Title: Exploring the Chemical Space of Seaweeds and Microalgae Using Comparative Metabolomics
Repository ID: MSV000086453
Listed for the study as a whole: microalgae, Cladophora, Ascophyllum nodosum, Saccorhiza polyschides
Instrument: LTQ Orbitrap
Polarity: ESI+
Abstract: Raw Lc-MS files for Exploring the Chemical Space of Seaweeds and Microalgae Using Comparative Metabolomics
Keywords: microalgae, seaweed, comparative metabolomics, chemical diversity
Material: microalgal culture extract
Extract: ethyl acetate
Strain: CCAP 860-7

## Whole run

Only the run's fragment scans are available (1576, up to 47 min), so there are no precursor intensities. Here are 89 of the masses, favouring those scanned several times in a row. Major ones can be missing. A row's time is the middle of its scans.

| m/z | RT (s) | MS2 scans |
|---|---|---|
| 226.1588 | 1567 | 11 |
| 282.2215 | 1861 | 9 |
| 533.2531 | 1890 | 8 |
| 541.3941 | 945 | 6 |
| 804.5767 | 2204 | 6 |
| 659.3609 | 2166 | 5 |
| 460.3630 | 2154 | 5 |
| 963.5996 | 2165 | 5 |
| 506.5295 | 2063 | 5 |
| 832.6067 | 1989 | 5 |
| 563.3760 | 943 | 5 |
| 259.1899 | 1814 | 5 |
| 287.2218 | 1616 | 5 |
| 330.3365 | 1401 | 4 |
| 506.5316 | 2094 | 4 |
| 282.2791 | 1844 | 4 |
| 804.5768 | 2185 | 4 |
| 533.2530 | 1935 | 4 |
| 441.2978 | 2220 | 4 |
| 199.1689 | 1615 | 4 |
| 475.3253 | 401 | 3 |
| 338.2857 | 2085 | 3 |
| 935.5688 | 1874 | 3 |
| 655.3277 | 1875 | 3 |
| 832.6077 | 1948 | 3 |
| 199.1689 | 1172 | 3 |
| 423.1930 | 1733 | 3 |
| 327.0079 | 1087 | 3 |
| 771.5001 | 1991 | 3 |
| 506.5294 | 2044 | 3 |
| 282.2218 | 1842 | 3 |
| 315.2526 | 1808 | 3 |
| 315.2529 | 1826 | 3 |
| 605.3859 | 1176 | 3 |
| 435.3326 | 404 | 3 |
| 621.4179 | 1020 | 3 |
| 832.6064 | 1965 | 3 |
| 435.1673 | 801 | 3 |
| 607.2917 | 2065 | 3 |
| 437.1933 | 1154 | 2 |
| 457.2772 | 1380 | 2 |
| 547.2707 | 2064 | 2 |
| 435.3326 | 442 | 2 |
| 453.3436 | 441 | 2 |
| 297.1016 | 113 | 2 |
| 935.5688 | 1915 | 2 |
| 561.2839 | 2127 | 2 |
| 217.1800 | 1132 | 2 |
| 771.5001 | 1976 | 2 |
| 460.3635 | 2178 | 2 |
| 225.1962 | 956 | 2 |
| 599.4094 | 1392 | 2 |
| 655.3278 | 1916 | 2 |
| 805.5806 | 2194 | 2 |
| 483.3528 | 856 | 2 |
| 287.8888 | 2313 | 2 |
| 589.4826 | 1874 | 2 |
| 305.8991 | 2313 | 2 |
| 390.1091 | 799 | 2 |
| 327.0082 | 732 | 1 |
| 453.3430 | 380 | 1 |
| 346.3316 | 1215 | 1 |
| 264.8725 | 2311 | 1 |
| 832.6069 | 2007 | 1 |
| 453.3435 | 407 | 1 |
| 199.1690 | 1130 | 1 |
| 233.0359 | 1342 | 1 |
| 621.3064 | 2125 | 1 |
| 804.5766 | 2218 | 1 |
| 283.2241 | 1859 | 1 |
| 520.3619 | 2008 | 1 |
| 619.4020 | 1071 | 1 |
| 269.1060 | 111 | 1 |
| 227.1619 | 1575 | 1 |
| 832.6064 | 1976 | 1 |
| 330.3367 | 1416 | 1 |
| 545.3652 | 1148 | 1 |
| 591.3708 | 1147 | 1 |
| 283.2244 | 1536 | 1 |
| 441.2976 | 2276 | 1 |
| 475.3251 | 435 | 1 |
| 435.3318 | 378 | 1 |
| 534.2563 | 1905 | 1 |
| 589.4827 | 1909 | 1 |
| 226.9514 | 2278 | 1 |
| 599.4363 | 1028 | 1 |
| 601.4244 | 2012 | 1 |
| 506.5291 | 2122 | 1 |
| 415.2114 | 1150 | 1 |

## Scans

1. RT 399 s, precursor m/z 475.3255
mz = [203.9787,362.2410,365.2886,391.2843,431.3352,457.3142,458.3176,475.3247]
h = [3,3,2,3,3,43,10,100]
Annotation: Ion C24H44N4NaO4+, likely [M+Na]+ of C24H44N4O4; structure open.
Peak assignments:
  362.2410 = C18H33N3NaO3+
  365.2886 = C18H38N4NaO2+
  431.3352 = C23H44N4NaO2+
  457.3142 = C24H42N4NaO3+
  475.3247 = C24H44N4NaO4+ precursor
Ranked candidates for C24H44N4O4 [M+Na]+:
  0.25 O=C1CCCCCNC(=O)CCCCCNC(=O)CCCCCNC(=O)CCCCCN1
  0.16 CC(C)CC1NC(=O)C(CC(C)C)NC(=O)C(CC(C)C)NC(=O)C(CC(C)C)NC1=O
  0.04 O=C1CCCCC(=O)NCCCCCCNC(=O)CCCCC(=O)NCCCCCCN1
  0.55 something else

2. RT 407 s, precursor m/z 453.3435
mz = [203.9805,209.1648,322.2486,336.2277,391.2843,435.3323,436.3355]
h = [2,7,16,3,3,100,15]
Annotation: [M+H]+ of C24H44N4O4; best candidate, uncertain: O=C1CCCCCNC(=O)CCCCCNC(=O)CCCCCNC(=O)CCCCCN1. Likely class: Lactams.
Peak assignments:
  209.1648 = C12H21N2O+
  322.2486 = C18H32N3O2+
  435.3323 = C24H43N4O3+
Ranked candidates for C24H44N4O4 [M+H]+:
  0.65 O=C1CCCCCNC(=O)CCCCCNC(=O)CCCCCNC(=O)CCCCCN1
  0.35 something else

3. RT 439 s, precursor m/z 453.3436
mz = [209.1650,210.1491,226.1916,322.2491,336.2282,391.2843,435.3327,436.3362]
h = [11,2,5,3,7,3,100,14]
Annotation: [M+H]+ of C24H44N4O4; best candidate, uncertain: O=C1CCCCC(=O)NCCCCCCNC(=O)CCCCC(=O)NCCCCCCN1. Likely class: Lactams.
Peak assignments:
  209.1650 = C12H21N2O+
  226.1916 = C12H24N3O+
  336.2282 = C18H30N3O3+
  435.3327 = C24H43N4O3+
Ranked candidates for C24H44N4O4 [M+H]+:
  0.65 O=C1CCCCC(=O)NCCCCCCNC(=O)CCCCC(=O)NCCCCCCN1
  0.08 O=C1CCCCCNC(=O)CCCCCNC(=O)CCCCCNC(=O)CCCCCN1
  0.27 something else

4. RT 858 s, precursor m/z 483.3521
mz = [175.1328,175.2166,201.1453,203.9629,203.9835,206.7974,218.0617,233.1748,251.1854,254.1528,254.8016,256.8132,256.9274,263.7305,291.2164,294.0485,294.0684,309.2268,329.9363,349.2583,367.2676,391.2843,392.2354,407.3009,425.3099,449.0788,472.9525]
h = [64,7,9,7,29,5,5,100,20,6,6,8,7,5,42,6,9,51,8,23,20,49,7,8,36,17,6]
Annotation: [M+H]+ of C24H50O9; best candidate, uncertain: PPG (8), CC(O)COC(C)COC(C)COC(C)COC(C)COC(C)COC(C)COC(C)CO. Likely class: Organooxygen compounds.
Peak assignments:
  175.1328 = C9H19O3+
  233.1748 = C12H25O4+
  251.1854 = C12H27O5+
  291.2164 = C15H31O5+
  309.2268 = C15H33O6+
  349.2583 = C18H37O6+
  407.3009 = C21H43O7+
  425.3099 = C21H45O8+
Ranked candidates for C24H50O9 [M+H]+:
  0.63 PPG (8), CC(O)COC(C)COC(C)COC(C)COC(C)COC(C)COC(C)COC(C)CO
  0.06 OCCCOCCCOCCCOCCCOCCCOCCCOCCCOCCCO
  0.31 something else

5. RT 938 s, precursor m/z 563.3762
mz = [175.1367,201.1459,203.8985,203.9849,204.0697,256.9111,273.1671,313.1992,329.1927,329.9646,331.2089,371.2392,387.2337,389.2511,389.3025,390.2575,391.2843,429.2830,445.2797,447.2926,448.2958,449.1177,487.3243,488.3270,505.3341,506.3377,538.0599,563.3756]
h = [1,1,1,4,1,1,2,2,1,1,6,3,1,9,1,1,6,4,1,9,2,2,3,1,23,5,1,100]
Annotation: [M+Na]+ of C27H56O10; a weak lead is PPG (9), CC(O)COC(C)COC(C)COC(C)COC(C)COC(C)COC(C)COC(C)COC(C)CO or something close to it.
Peak assignments:
  273.1671 = C12H26NaO5+
  313.1992 = C15H30NaO5+
  329.1927 = C15H30NaO6+
  331.2089 = C15H32NaO6+
  389.2511 = C18H38NaO7+
  391.2843 = C24H39O4+
  429.2830 = C21H42NaO7+
  447.2926 = C21H44NaO8+
  487.3243 = C24H48NaO8+
  505.3341 = C24H50NaO9+
  563.3756 = C27H56NaO10+ precursor
Ranked candidates for C27H56O10 [M+Na]+:
  0.47 PPG (9), CC(O)COC(C)COC(C)COC(C)COC(C)COC(C)COC(C)COC(C)COC(C)CO
  0.53 something else

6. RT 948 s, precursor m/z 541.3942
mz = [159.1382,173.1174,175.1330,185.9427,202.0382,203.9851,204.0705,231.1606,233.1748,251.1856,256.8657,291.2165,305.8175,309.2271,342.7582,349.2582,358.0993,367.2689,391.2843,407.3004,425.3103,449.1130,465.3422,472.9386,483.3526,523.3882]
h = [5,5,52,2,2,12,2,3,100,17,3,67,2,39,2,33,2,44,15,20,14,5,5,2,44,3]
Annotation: Elutes with scan 5, and together they fit one molecule, C27H56O10, as [M+Na]+ there and [M+H]+ here. Likely PPG (9), CC(O)COC(C)COC(C)COC(C)COC(C)COC(C)COC(C)COC(C)COC(C)CO (C27H56O10, [M+H]+).
Peak assignments:
  159.1382 = C9H19O2+
  173.1174 = C9H17O3+
  175.1330 = C9H19O3+
  233.1748 = C12H25O4+
  251.1856 = C12H27O5+
  291.2165 = C15H31O5+
  309.2271 = C15H33O6+
  349.2582 = C18H37O6+
  367.2689 = C18H39O7+
  407.3004 = C21H43O7+
  425.3103 = C21H45O8+
  465.3422 = C24H49O8+
  483.3526 = C24H51O9+
Ranked candidates for C27H56O10 [M+H]+:
  0.74 PPG (9), CC(O)COC(C)COC(C)COC(C)COC(C)COC(C)COC(C)COC(C)COC(C)CO
  0.26 something else

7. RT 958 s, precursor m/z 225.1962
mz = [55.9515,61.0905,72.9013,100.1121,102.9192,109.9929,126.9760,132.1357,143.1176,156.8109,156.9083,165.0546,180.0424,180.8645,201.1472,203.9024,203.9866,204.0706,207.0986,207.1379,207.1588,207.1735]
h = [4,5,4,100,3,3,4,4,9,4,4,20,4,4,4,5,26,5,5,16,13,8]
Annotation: [M+H]+ of C13H24N2O: Dicyclohexylurea, O=C(NC1CCCCC1)NC1CCCCC1. This scan alone may not settle the call.
Peak assignments:
  100.1121 = C6H14N+ from *NC1CCCCC1
  143.1176 = C7H15N2O+ from *NC(=O)NC1CCCCC1
Ranked candidates for C13H24N2O [M+H]+:
  0.91 Dicyclohexylurea, O=C(NC1CCCCC1)NC1CCCCC1
  0.09 something else

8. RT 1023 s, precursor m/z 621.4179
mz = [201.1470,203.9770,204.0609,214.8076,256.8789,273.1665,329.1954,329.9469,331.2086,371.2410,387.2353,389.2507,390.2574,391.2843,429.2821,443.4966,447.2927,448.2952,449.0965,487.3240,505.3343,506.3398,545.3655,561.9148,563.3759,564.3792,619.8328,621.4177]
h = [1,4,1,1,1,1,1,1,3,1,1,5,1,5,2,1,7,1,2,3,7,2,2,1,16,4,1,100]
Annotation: Likely PPG (10), CC(O)COC(C)COC(C)COC(C)COC(C)COC(C)COC(C)COC(C)COC(C)COC(C)CO (C30H62O11, [M+Na]+).
Peak assignments:
  273.1665 = C12H26NaO5+
  329.1954 = C17H29O6+
  331.2086 = C15H32NaO6+
  371.2410 = C18H36NaO6+
  387.2353 = C18H36NaO7+
  389.2507 = C18H38NaO7+
  429.2821 = C21H42NaO7+
  447.2927 = C21H44NaO8+
  487.3240 = C24H48NaO8+
  505.3343 = C24H50NaO9+
  545.3655 = C27H54NaO9+
  563.3759 = C27H56NaO10+
  621.4177 = C30H62NaO11+ precursor
Ranked candidates for C30H62O11 [M+Na]+:
  0.73 PPG (10), CC(O)COC(C)COC(C)COC(C)COC(C)COC(C)COC(C)COC(C)COC(C)COC(C)CO
  0.05 CC(O)COC(C)COC(C)COC(C)COC(C)COCC(C)OCC(C)OCC(C)OCC(C)OCC(C)O
  0.22 something else

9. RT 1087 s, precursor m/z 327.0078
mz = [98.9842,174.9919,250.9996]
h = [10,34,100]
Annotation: Ion C9H19Cl3O4P+, likely [M+H]+ of C9H18Cl3O4P; structure open.

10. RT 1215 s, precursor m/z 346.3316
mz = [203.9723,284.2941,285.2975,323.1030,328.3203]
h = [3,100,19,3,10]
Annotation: [M+H]+ of C20H43NO3; a weak lead is 2-[2-(2-hydroxyethoxy)ethyl-tetradecylamino]ethanol, CCCCCCCCCCCCCCN(CCO)CCOCCO or something close to it. Likely class: Organonitrogen compounds.
Peak assignments:
  284.2941 = C18H38NO+
  328.3203 = C20H42NO2+

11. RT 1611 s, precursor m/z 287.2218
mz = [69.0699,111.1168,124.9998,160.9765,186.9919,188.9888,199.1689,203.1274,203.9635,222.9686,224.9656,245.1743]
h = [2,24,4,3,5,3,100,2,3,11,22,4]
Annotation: Ion C16H31O4+, likely [M+H]+ of C16H30O4; structure open.
Peak assignments:
  111.1168 = C8H15+
  199.1689 = C12H23O2+
Ranked candidates for C16H30O4 [M+H]+:
  0.19 2,2,4-Trimethyl-1,3-pentadienol diisobutyrate, CC(C)C(=O)OCC(C)(C)C(OC(=O)C(C)C)C(C)C
  0.04 CCCOC(=O)C(C)(C)CCC(C)(C)C(=O)OCCC (in silico)
  0.03 dipropyl 2-(2-methylpropyl)-2-propan-2-ylpropanedioate, CCCOC(=O)C(CC(C)C)(C(=O)OCCC)C(C)C
  0.74 something else

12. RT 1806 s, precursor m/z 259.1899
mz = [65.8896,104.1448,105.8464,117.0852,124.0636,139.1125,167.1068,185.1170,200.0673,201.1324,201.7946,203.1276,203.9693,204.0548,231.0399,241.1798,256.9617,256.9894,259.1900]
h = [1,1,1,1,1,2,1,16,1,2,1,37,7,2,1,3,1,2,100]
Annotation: Ion C14H27O4+, likely [M+H]+ of C14H26O4; structure open. This scan alone may not settle the call.
Peak assignments:
  139.1125 = C9H15O+
  185.1170 = C10H17O3+
  203.1276 = C10H19O4+
  241.1798 = C14H25O3+
  259.1900 = C14H27O4+ precursor
Ranked candidates for C14H26O4 [M+H]+:
  0.08 dibutyladipate, CCCCOC(=O)CCCCC(=O)OCCCC
  0.04 Diisobutyl adipate, CC(C)COC(=O)CCCCC(=O)OCC(C)C
  0.03 10-butoxy-10-oxodecanoic acid, CCCCOC(=O)CCCCCCCCC(=O)O (in silico)
  0.85 something else

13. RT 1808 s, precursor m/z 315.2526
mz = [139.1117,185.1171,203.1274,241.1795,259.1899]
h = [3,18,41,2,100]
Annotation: Likely Dibutyl sebacate, CCCCOC(=O)CCCCCCCCC(=O)OCCCC (C18H34O4, [M+H]+). Likely class: Fatty Acyls.
Peak assignments:
  185.1171 = C10H17O3+
  203.1274 = C10H19O4+
  259.1899 = C14H27O4+ from *OC(=O)CCCCCCCCC(=O)OCCCC
Ranked candidates for C18H34O4 [M+H]+:
  0.87 Dibutyl sebacate, CCCCOC(=O)CCCCCCCCC(=O)OCCCC
  0.13 something else

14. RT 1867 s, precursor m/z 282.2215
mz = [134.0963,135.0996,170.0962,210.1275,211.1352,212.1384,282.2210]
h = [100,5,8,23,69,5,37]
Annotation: Ion C20H28N+, likely [M+H]+ of C20H27N; structure open. Likely class: Benzene and substituted derivatives.
Peak assignments:
  134.0963 = C9H12N+
  170.0962 = C12H12N+
  210.1275 = C15H16N+
  211.1352 = C15H17N+•
  282.2210 = C20H28N+ precursor
Ranked candidates for C20H27N [M+H]+:
  0.32 N-phenyl-4-(2,4,4-trimethylpentan-2-yl)aniline, CC(C)(C)CC(C)(C)c1ccc(Nc2ccccc2)cc1
  0.04 DBDPA, CC(C)(C)c1ccc(Nc2ccc(C(C)(C)C)cc2)cc1
  0.64 something else

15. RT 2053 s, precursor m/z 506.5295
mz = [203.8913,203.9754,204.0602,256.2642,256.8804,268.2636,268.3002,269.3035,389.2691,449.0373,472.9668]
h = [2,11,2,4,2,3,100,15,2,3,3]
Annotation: Ion C34H68NO+, likely [M+H]+ of C34H67NO; structure open. Likely class: Fatty Acyls.
Peak assignments:
  268.3002 = C18H38N+
Ranked candidates for C34H67NO [M+H]+:
  0.51 N-[(Z)-octadec-9-enyl]hexadecanamide, CCCCCCCCC=CCCCCCCCCNC(=O)CCCCCCCCCCCCCCC
  0.49 something else

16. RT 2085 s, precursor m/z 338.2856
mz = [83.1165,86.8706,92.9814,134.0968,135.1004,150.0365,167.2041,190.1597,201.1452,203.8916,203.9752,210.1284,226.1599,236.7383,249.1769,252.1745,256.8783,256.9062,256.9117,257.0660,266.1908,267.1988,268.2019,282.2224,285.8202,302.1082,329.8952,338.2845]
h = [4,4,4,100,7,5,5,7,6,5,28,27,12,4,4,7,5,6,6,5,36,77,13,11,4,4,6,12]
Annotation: Likely CC(C)(C)CC(C)(C)c1ccc(Nc2ccc(C(C)(C)C)cc2)cc1 (C24H35N, [M+H]+). Likely class: Benzene and substituted derivatives.
Peak assignments:
  134.0968 = C9H12N+
  190.1597 = C13H20N+
  210.1284 = C15H16N+
  226.1599 = C16H20N+ from *c1ccc(Nc2ccc(C(C)(C)C)cc2)cc1
  252.1745 = C18H22N+
  266.1908 = C19H24N+ from *C(C)(C)c1ccc(Nc2ccc(C(C)(C)C)cc2)cc1
  267.1988 = C19H25N+•
  282.2224 = C20H28N+
  338.2845 = C24H36N+ precursor
Ranked candidates for C24H35N [M+H]+:
  0.71 CC(C)(C)CC(C)(C)c1ccc(Nc2ccc(C(C)(C)C)cc2)cc1
  0.29 something else

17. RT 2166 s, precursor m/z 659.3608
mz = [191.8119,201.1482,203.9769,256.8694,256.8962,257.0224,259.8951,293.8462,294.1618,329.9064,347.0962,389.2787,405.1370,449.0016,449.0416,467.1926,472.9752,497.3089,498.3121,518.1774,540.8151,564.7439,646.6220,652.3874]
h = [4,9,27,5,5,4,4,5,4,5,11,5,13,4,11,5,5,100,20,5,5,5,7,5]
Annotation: Ion C31H56NaO13+, likely [M+Na]+ of C31H56O13; structure open. Likely class: Fatty Acyls.
Peak assignments:
  201.1482 = C11H21O3+
  347.0962 = C14H19O10+
  405.1370 = C15H26NaO11+
  497.3089 = C25H46NaO8+

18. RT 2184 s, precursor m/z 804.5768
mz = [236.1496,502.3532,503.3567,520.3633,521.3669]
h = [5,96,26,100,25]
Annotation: Ion C50H78NO7+, likely [M+H]+ of C50H77NO7; structure open.
Peak assignments:
  236.1496 = C10H22NO5+
  502.3532 = C30H48NO5+
  520.3633 = C30H50NO6+

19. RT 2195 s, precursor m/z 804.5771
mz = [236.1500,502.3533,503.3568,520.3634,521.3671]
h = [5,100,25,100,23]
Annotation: Ion C50H78NO7+, likely [M+H]+ of C50H77NO7; structure open.
Peak assignments:
  236.1500 = C10H22NO5+
  502.3533 = C30H48NO5+
  520.3634 = C30H50NO6+

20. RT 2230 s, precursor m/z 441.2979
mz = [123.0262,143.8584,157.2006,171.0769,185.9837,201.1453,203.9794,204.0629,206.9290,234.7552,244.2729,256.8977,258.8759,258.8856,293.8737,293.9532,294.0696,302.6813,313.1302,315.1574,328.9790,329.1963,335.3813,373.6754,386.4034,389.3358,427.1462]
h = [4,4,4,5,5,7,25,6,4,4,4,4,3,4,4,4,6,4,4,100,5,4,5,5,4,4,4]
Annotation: [M+Na]+ of C26H42O4; probably Diisononyl phthalate, CC(C)CCCCCCOC(=O)c1ccccc1C(=O)OCCCCCCC(C)C or a near isomer. Likely class: Benzene and substituted derivatives. This scan alone may not settle the call.
Peak assignments:
  315.1574 = C17H24NaO4+
Ranked candidates for C26H42O4 [M+Na]+:
  0.47 Diisononyl phthalate, CC(C)CCCCCCOC(=O)c1ccccc1C(=O)OCCCCCCC(C)C
  0.09 Bis(3,5,5-trimethylhexyl) phthalate, CC(CCOC(=O)c1ccccc1C(=O)OCCC(C)CC(C)(C)C)CC(C)(C)C
  0.06 Di(2,6-dimethyl-4-heptyl) phthalate, CC(C)CC(CC(C)C)OC(=O)c1ccccc1C(=O)OC(CC(C)C)CC(C)C
  0.05 bis(2,4-dimethylheptyl) benzene-1,2-dicarboxylate, CCCC(C)CC(C)COC(=O)c1ccccc1C(=O)OCC(C)CC(C)CCC
  0.05 Dinonyl phthalate, CCCCCCCCCOC(=O)c1ccccc1C(=O)OCCCCCCCCC
  0.28 something else

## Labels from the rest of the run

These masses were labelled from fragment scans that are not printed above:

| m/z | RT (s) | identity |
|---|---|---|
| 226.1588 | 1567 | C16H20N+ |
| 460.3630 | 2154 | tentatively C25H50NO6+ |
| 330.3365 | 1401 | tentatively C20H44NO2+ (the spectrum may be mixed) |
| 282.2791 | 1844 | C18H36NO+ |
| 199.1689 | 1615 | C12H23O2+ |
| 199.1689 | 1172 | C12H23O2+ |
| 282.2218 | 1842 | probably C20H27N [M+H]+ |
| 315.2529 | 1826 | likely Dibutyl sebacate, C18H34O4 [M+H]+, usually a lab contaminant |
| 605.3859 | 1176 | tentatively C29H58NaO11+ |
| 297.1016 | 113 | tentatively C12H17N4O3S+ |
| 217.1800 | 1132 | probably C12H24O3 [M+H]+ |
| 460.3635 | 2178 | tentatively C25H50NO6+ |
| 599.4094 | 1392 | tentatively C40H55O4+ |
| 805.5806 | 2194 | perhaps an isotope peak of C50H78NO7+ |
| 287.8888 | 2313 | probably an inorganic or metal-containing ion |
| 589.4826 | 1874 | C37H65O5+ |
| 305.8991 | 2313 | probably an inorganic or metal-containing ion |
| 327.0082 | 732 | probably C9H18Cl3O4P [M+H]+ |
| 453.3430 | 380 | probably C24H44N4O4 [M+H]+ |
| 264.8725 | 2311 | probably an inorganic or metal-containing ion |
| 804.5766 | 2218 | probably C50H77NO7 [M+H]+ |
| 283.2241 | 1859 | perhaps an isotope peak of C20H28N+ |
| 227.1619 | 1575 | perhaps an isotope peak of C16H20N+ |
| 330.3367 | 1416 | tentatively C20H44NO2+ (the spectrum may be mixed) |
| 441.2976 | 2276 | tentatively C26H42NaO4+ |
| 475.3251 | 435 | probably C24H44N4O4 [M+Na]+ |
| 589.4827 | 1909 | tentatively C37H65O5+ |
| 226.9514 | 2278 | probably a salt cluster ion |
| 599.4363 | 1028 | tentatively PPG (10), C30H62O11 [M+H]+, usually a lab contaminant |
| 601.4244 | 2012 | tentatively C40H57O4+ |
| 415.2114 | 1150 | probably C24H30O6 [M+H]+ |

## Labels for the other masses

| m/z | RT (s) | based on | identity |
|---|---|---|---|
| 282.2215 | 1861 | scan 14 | probably C20H27N [M+H]+ |
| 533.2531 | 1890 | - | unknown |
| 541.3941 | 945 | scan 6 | likely PPG (9), C27H56O10 [M+H]+, usually a lab contaminant |
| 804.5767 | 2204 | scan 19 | probably C50H77NO7 [M+H]+ |
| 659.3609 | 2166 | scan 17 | probably C31H56O13 [M+Na]+ |
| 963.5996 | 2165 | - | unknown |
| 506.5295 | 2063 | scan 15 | probably C34H67NO [M+H]+ |
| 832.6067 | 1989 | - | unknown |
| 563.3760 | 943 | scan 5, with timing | probably [M+Na]+ of the molecule that gives 541.3941 (likely PPG (9)), usually a lab contaminant |
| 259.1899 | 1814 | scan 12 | probably C14H26O4 [M+H]+ |
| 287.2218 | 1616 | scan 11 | probably C16H30O4 [M+H]+ |
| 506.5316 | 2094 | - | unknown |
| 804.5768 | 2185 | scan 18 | probably C50H77NO7 [M+H]+ |
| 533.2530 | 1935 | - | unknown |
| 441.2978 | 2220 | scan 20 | likely Diisononyl phthalate or an isomer, C26H42O4 [M+Na]+, usually a lab contaminant |
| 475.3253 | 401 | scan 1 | probably C24H44N4O4 [M+Na]+ |
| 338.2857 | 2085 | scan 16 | likely CC(C)(C)CC(C)(C)c1ccc(Nc2ccc(C(C)(C)C)cc2)cc1, C24H35N [M+H]+, usually a lab contaminant |
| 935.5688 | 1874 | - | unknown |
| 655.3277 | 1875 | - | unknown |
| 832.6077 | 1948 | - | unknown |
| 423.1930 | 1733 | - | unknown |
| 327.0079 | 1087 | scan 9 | probably C9H18Cl3O4P [M+H]+ |
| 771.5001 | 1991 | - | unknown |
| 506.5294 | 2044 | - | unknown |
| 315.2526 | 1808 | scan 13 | likely Dibutyl sebacate, C18H34O4 [M+H]+, usually a lab contaminant |
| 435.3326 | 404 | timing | probably [M+H-H2O]+ of the molecule that gives 453.3435 (tentatively O=C1CCCCCNC(=O)CCCCCNC(=O)CCCCCNC(=O)CCCCCN1), usually a lab contaminant |
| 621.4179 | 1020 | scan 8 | likely PPG (10), C30H62O11 [M+Na]+, usually a lab contaminant |
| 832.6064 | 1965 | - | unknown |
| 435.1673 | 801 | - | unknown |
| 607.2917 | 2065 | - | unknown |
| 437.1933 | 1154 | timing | probably [M+Na]+ of the molecule that gives 415.2114 (C24H30O6) |
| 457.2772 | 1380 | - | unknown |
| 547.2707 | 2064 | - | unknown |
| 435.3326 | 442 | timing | probably [M+H-H2O]+ of the molecule that gives 453.3436 (tentatively O=C1CCCCC(=O)NCCCCCCNC(=O)CCCCC(=O)NCCCCCCN1), usually a lab contaminant |
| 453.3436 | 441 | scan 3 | tentatively O=C1CCCCC(=O)NCCCCCCNC(=O)CCCCC(=O)NCCCCCCN1, C24H44N4O4 [M+H]+, usually a lab contaminant |
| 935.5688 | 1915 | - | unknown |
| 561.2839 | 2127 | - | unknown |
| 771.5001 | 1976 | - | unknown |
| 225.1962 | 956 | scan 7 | likely Dicyclohexylurea, C13H24N2O [M+H]+, usually a lab contaminant |
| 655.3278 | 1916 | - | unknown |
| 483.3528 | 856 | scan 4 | tentatively PPG (8), C24H50O9 [M+H]+, usually a lab contaminant |
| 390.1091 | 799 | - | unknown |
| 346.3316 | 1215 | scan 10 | tentatively 2-[2-(2-hydroxyethoxy)ethyl-tetradecylamino]ethanol or an isomer, C20H43NO3 [M+H]+, usually a lab contaminant |
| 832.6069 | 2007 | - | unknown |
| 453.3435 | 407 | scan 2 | tentatively O=C1CCCCCNC(=O)CCCCCNC(=O)CCCCCNC(=O)CCCCCN1, C24H44N4O4 [M+H]+, usually a lab contaminant |
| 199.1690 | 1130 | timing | probably [M+H-H2O]+ of the molecule that gives 217.1800 (C12H24O3) |
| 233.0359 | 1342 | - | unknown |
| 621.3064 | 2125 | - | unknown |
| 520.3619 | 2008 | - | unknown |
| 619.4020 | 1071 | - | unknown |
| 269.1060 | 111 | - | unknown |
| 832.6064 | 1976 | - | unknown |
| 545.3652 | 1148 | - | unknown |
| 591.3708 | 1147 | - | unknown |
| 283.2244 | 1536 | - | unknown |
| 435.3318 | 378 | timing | probably [M+H-H2O]+ of the molecule that gives 453.3430 (C24H44N4O4) |
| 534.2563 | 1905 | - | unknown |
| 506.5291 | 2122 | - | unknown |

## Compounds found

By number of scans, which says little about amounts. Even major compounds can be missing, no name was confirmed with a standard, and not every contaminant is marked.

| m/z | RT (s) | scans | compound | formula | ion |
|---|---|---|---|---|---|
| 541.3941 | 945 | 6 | likely PPG (9), usually a lab contaminant | C27H56O10 | [M+H]+ |
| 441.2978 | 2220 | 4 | likely Diisononyl phthalate or an isomer, usually a lab contaminant | C26H42O4 | [M+Na]+ |
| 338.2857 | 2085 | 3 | likely CC(C)(C)CC(C)(C)c1ccc(Nc2ccc(C(C)(C)C)cc2)cc1, usually a lab contaminant | C24H35N | [M+H]+ |
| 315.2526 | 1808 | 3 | likely Dibutyl sebacate, usually a lab contaminant | C18H34O4 | [M+H]+ |
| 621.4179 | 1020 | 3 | likely PPG (10), usually a lab contaminant | C30H62O11 | [M+Na]+ |
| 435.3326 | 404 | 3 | tentatively O=C1CCCCCNC(=O)CCCCCNC(=O)CCCCCNC(=O)CCCCCN1, usually a lab contaminant | C24H44N4O4 | probably [M+H-H2O]+ |
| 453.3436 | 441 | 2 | tentatively O=C1CCCCC(=O)NCCCCCCNC(=O)CCCCC(=O)NCCCCCCN1, usually a lab contaminant | C24H44N4O4 | [M+H]+ |
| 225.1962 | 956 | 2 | likely Dicyclohexylurea, usually a lab contaminant | C13H24N2O | [M+H]+ |
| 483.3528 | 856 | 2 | tentatively PPG (8), usually a lab contaminant | C24H50O9 | [M+H]+ |
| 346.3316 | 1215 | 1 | tentatively 2-[2-(2-hydroxyethoxy)ethyl-tetradecylamino]ethanol or an isomer, usually a lab contaminant | C20H43NO3 | [M+H]+ |